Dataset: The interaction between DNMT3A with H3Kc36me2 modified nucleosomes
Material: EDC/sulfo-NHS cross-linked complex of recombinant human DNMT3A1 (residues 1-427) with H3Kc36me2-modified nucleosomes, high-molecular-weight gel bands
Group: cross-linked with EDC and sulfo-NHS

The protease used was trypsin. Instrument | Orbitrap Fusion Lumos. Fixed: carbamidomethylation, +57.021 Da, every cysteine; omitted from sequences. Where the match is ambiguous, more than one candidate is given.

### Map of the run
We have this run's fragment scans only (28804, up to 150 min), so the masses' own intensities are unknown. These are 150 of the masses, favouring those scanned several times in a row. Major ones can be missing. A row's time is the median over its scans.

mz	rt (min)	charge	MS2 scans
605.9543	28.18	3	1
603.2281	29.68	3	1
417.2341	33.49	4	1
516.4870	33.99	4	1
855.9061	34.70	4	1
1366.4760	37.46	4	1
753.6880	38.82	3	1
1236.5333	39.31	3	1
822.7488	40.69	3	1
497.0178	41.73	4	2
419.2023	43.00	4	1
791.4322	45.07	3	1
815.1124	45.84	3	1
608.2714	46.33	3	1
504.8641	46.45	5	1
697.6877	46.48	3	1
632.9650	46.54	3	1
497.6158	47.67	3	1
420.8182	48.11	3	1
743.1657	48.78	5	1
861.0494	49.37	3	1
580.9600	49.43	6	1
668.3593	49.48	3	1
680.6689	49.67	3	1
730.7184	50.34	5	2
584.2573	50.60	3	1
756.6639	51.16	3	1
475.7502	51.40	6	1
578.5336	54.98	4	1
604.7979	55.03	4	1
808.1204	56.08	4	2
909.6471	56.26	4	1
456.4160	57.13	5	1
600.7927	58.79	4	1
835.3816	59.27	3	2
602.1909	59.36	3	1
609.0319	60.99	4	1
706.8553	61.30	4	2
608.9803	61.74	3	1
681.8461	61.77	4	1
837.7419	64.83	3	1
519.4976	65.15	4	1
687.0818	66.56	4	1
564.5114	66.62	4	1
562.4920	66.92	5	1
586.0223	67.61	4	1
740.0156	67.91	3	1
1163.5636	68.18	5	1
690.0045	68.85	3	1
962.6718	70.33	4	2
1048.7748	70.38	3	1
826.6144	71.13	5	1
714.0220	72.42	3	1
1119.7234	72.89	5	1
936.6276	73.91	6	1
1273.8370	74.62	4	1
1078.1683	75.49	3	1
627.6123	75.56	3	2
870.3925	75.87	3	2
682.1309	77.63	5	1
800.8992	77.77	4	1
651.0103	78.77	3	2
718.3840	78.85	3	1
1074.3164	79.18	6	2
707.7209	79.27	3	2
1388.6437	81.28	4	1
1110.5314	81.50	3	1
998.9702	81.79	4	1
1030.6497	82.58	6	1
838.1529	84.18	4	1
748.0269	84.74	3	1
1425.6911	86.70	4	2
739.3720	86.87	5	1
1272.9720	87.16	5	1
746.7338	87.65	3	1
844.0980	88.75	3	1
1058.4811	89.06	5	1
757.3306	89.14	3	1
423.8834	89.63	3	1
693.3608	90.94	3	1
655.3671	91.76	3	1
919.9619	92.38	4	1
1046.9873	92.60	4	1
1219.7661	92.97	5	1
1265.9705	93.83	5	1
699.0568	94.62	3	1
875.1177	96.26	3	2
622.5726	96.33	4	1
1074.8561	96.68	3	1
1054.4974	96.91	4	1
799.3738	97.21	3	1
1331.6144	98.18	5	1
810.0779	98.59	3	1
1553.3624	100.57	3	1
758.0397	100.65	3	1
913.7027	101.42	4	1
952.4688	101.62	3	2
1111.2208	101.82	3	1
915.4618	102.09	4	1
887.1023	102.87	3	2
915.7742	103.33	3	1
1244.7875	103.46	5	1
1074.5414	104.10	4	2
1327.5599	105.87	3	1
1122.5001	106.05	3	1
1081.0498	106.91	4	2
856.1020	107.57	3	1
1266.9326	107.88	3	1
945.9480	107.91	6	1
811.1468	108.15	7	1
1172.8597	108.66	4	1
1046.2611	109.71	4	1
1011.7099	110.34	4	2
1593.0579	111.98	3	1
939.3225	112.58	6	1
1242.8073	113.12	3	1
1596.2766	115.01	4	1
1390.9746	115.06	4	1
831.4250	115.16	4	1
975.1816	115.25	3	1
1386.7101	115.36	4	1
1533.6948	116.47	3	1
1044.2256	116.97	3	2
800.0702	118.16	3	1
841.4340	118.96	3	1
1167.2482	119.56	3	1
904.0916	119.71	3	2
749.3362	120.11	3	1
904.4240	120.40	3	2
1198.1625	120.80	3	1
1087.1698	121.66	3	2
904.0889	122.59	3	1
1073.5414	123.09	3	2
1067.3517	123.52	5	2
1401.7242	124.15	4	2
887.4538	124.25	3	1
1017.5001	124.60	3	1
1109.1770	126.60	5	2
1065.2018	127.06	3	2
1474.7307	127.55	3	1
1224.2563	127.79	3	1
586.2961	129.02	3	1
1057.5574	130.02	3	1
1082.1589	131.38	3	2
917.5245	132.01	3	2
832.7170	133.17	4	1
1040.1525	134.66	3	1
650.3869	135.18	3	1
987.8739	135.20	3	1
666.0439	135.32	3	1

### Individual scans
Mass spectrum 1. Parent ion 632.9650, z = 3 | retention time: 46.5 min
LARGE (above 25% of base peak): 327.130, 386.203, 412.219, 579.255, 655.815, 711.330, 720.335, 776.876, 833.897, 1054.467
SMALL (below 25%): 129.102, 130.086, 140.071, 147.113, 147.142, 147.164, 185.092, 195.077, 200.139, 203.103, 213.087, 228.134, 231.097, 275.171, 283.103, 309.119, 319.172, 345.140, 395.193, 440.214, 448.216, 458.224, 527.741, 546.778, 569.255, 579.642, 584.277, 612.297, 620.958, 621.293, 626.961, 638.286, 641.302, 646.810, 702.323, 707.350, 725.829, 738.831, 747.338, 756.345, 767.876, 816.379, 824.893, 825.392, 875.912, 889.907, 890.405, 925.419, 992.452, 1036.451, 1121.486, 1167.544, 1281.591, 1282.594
Peptide matches:
1. EQKETNIESMKMEGSR: 99%
From: DNA (cytosine-5)-methyltransferase 3A (DNMT3A, Q9Y6K1)
Interpreted peaks:
- 319.17: y3
- 448.22: y4
- 579.26: y5
- 707.35: y6
- 925.42: y8
- 1054.47: y9
- 527.74: y9++
- 1167.54: y10
- 584.28: y10++
- 1281.59: y11
- 641.30: y11++
- 756.35: y13++
- 386.20: b3
- 1036.45: y9-H2O
- 747.34: y13-H2O++
- 875.91: y15-NH3++
- 185.09: b3-NH3++
- 626.96: precursor-H2O+++
- 327.13: internal ETN-H2O
- 345.14: internal ETN
- 458.22: internal ETNI
- 1282.59: y11 isotope

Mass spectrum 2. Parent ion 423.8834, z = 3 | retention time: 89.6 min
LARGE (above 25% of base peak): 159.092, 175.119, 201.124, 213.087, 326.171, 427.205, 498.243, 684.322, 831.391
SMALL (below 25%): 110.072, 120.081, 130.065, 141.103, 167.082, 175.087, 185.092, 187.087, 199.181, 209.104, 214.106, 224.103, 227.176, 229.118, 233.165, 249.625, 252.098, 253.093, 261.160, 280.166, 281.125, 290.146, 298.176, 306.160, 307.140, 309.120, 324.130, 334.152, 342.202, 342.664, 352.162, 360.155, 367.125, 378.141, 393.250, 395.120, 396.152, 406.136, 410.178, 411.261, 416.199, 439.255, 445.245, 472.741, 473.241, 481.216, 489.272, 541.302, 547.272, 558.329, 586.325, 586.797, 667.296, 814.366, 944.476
Peptide matches:
1. PDIIFWAHDR: 99%
From: Maltose/maltodextrin-binding periplasmic protein (malE, P0AEX9, Escherichia coli)
Interpreted peaks:
- 175.12: y1
- 290.15: y2
- 427.21: y3
- 214.11: y3++
- 498.24: y4
- 249.63: y4++
- 684.32: y5
- 342.66: y5++
- 831.39: y6
- 416.20: y6++
- 944.48: y7
- 472.74: y7++
- 586.80: y9++
- 213.09: b2
- 326.17: b3
- 439.26: b4
- 586.33: b5
- 410.18: y3-NH3
- 481.22: y4-NH3
- 667.30: y5-NH3
- 334.15: y5-NH3++
- 814.37: y6-NH3
- 185.09: a2
- 298.18: a3
- 411.26: a4
- 558.33: a5
- 199.18: internal II-CO
- 201.12: internal DI-CO
- 209.10: internal AH
- 227.18: internal II
- 229.12: internal DI
- 233.17: internal IF-CO
- 253.09: internal HD
- 261.16: internal IF
- 324.13: internal AHD
- 342.20: internal DII
- 489.27: internal DIIF
- 110.07: Imm-H
- 120.08: Imm-F
- 159.09: Imm-W

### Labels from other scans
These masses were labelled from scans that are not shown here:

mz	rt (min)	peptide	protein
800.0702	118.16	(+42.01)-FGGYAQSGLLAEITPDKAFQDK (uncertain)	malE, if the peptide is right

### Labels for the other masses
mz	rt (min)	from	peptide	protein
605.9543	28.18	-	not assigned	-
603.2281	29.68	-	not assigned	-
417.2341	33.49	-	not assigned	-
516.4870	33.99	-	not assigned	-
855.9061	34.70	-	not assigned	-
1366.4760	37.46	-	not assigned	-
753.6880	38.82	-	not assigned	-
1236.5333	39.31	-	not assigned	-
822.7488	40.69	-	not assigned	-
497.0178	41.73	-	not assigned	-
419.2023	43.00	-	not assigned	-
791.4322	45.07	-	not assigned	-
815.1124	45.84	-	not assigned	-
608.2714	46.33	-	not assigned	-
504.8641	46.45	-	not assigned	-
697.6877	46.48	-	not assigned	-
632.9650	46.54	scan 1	EQKETNIESMKMEGSR	DNMT3A
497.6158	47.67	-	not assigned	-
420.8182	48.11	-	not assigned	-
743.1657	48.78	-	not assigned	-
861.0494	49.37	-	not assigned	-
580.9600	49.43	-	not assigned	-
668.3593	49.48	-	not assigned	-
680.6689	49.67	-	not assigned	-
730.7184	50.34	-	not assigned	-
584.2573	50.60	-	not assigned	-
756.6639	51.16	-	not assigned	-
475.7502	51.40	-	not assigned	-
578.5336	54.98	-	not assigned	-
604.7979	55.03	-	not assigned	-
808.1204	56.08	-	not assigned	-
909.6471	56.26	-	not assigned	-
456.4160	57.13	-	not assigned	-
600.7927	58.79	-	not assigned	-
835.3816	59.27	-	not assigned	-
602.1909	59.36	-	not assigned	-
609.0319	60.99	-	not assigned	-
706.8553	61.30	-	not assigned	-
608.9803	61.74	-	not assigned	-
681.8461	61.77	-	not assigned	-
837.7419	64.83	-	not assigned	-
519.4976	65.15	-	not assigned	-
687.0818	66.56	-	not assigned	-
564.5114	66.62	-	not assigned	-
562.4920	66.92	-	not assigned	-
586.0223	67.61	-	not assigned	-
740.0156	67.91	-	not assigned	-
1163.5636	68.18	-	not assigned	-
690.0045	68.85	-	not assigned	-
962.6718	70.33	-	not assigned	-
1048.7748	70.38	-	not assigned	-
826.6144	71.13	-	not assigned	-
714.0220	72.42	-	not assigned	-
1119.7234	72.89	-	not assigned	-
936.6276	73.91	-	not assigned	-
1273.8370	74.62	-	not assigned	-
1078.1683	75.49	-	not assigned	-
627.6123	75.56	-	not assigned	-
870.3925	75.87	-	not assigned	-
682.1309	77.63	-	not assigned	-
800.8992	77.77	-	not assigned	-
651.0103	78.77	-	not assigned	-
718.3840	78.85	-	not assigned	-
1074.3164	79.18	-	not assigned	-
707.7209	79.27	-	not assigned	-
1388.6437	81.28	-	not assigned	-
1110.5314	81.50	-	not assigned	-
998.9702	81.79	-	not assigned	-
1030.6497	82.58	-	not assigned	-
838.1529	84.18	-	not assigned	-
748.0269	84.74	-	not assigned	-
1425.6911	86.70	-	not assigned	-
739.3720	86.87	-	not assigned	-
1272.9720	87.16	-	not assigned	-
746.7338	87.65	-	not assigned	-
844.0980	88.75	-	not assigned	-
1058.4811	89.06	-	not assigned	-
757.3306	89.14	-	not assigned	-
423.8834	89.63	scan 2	PDIIFWAHDR	malE
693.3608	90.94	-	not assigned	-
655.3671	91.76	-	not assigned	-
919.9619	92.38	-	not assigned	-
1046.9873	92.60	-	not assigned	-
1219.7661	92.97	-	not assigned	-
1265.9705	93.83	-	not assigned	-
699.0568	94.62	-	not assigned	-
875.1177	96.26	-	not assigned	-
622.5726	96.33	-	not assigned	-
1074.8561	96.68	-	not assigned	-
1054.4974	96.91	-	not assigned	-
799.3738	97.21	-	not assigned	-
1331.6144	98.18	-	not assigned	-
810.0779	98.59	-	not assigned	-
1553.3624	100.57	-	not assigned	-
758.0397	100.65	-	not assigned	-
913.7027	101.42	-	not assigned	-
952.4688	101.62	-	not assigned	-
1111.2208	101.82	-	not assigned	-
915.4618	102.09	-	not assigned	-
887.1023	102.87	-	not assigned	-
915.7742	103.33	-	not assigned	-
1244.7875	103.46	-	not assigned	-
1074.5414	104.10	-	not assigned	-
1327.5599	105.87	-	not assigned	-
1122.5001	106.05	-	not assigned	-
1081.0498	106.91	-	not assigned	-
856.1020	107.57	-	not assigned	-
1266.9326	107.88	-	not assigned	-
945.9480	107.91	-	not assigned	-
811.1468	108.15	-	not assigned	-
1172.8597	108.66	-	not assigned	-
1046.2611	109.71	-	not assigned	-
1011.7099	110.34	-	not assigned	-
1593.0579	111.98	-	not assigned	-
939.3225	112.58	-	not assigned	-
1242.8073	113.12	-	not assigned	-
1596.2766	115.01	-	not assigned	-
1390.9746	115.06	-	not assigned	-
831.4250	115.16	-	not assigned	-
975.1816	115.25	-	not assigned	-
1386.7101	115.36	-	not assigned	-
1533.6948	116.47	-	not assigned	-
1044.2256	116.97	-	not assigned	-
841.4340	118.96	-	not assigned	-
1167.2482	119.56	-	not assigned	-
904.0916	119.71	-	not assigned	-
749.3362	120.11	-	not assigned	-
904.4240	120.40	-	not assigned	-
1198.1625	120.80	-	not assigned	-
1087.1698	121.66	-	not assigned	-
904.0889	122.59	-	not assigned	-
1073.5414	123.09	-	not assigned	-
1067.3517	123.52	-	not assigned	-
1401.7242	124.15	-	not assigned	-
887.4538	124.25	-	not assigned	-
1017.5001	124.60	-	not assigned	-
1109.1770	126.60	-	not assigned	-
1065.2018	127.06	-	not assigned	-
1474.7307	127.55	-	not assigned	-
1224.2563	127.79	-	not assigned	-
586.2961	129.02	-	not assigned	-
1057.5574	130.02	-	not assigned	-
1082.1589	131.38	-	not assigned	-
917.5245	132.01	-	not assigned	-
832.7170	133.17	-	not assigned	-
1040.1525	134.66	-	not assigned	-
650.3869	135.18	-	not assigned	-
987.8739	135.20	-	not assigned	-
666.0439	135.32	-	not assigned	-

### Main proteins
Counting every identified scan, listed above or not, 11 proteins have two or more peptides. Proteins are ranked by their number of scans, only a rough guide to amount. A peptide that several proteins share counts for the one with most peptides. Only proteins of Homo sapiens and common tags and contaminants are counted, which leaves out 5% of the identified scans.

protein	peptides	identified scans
Maltose/maltodextrin-binding periplasmic protein (malE, P0AEX9, Escherichia coli)	116	1600
DNA (cytosine-5)-methyltransferase 3A (DNMT3A, Q9Y6K1)	94	916
Histone H2A type 1-D (H2AC7, P20671) (or a close relative)	9	63
Histone H4 (H4C1, P62805)	15	61
Histone H2B type 1-D (H2BC5, P58876) (or a close relative)	12	28
Histone H3.3 (H3-3A, P84243) (or a close relative)	6	16
Keratin, type I cytoskeletal 10 (KRT10, P13645), a common contaminant	11	14
Keratin, type II cytoskeletal 1 (KRT1, P04264), a common contaminant	6	7
Keratin, type I cytoskeletal 9 (KRT9, P35527), a common contaminant	6	6
Keratin, type II cytoskeletal 2 epidermal (KRT2, P35908), a common contaminant	4	4
Propionyl-CoA carboxylase alpha chain, mitochondrial (PCCA, P05165)	2	2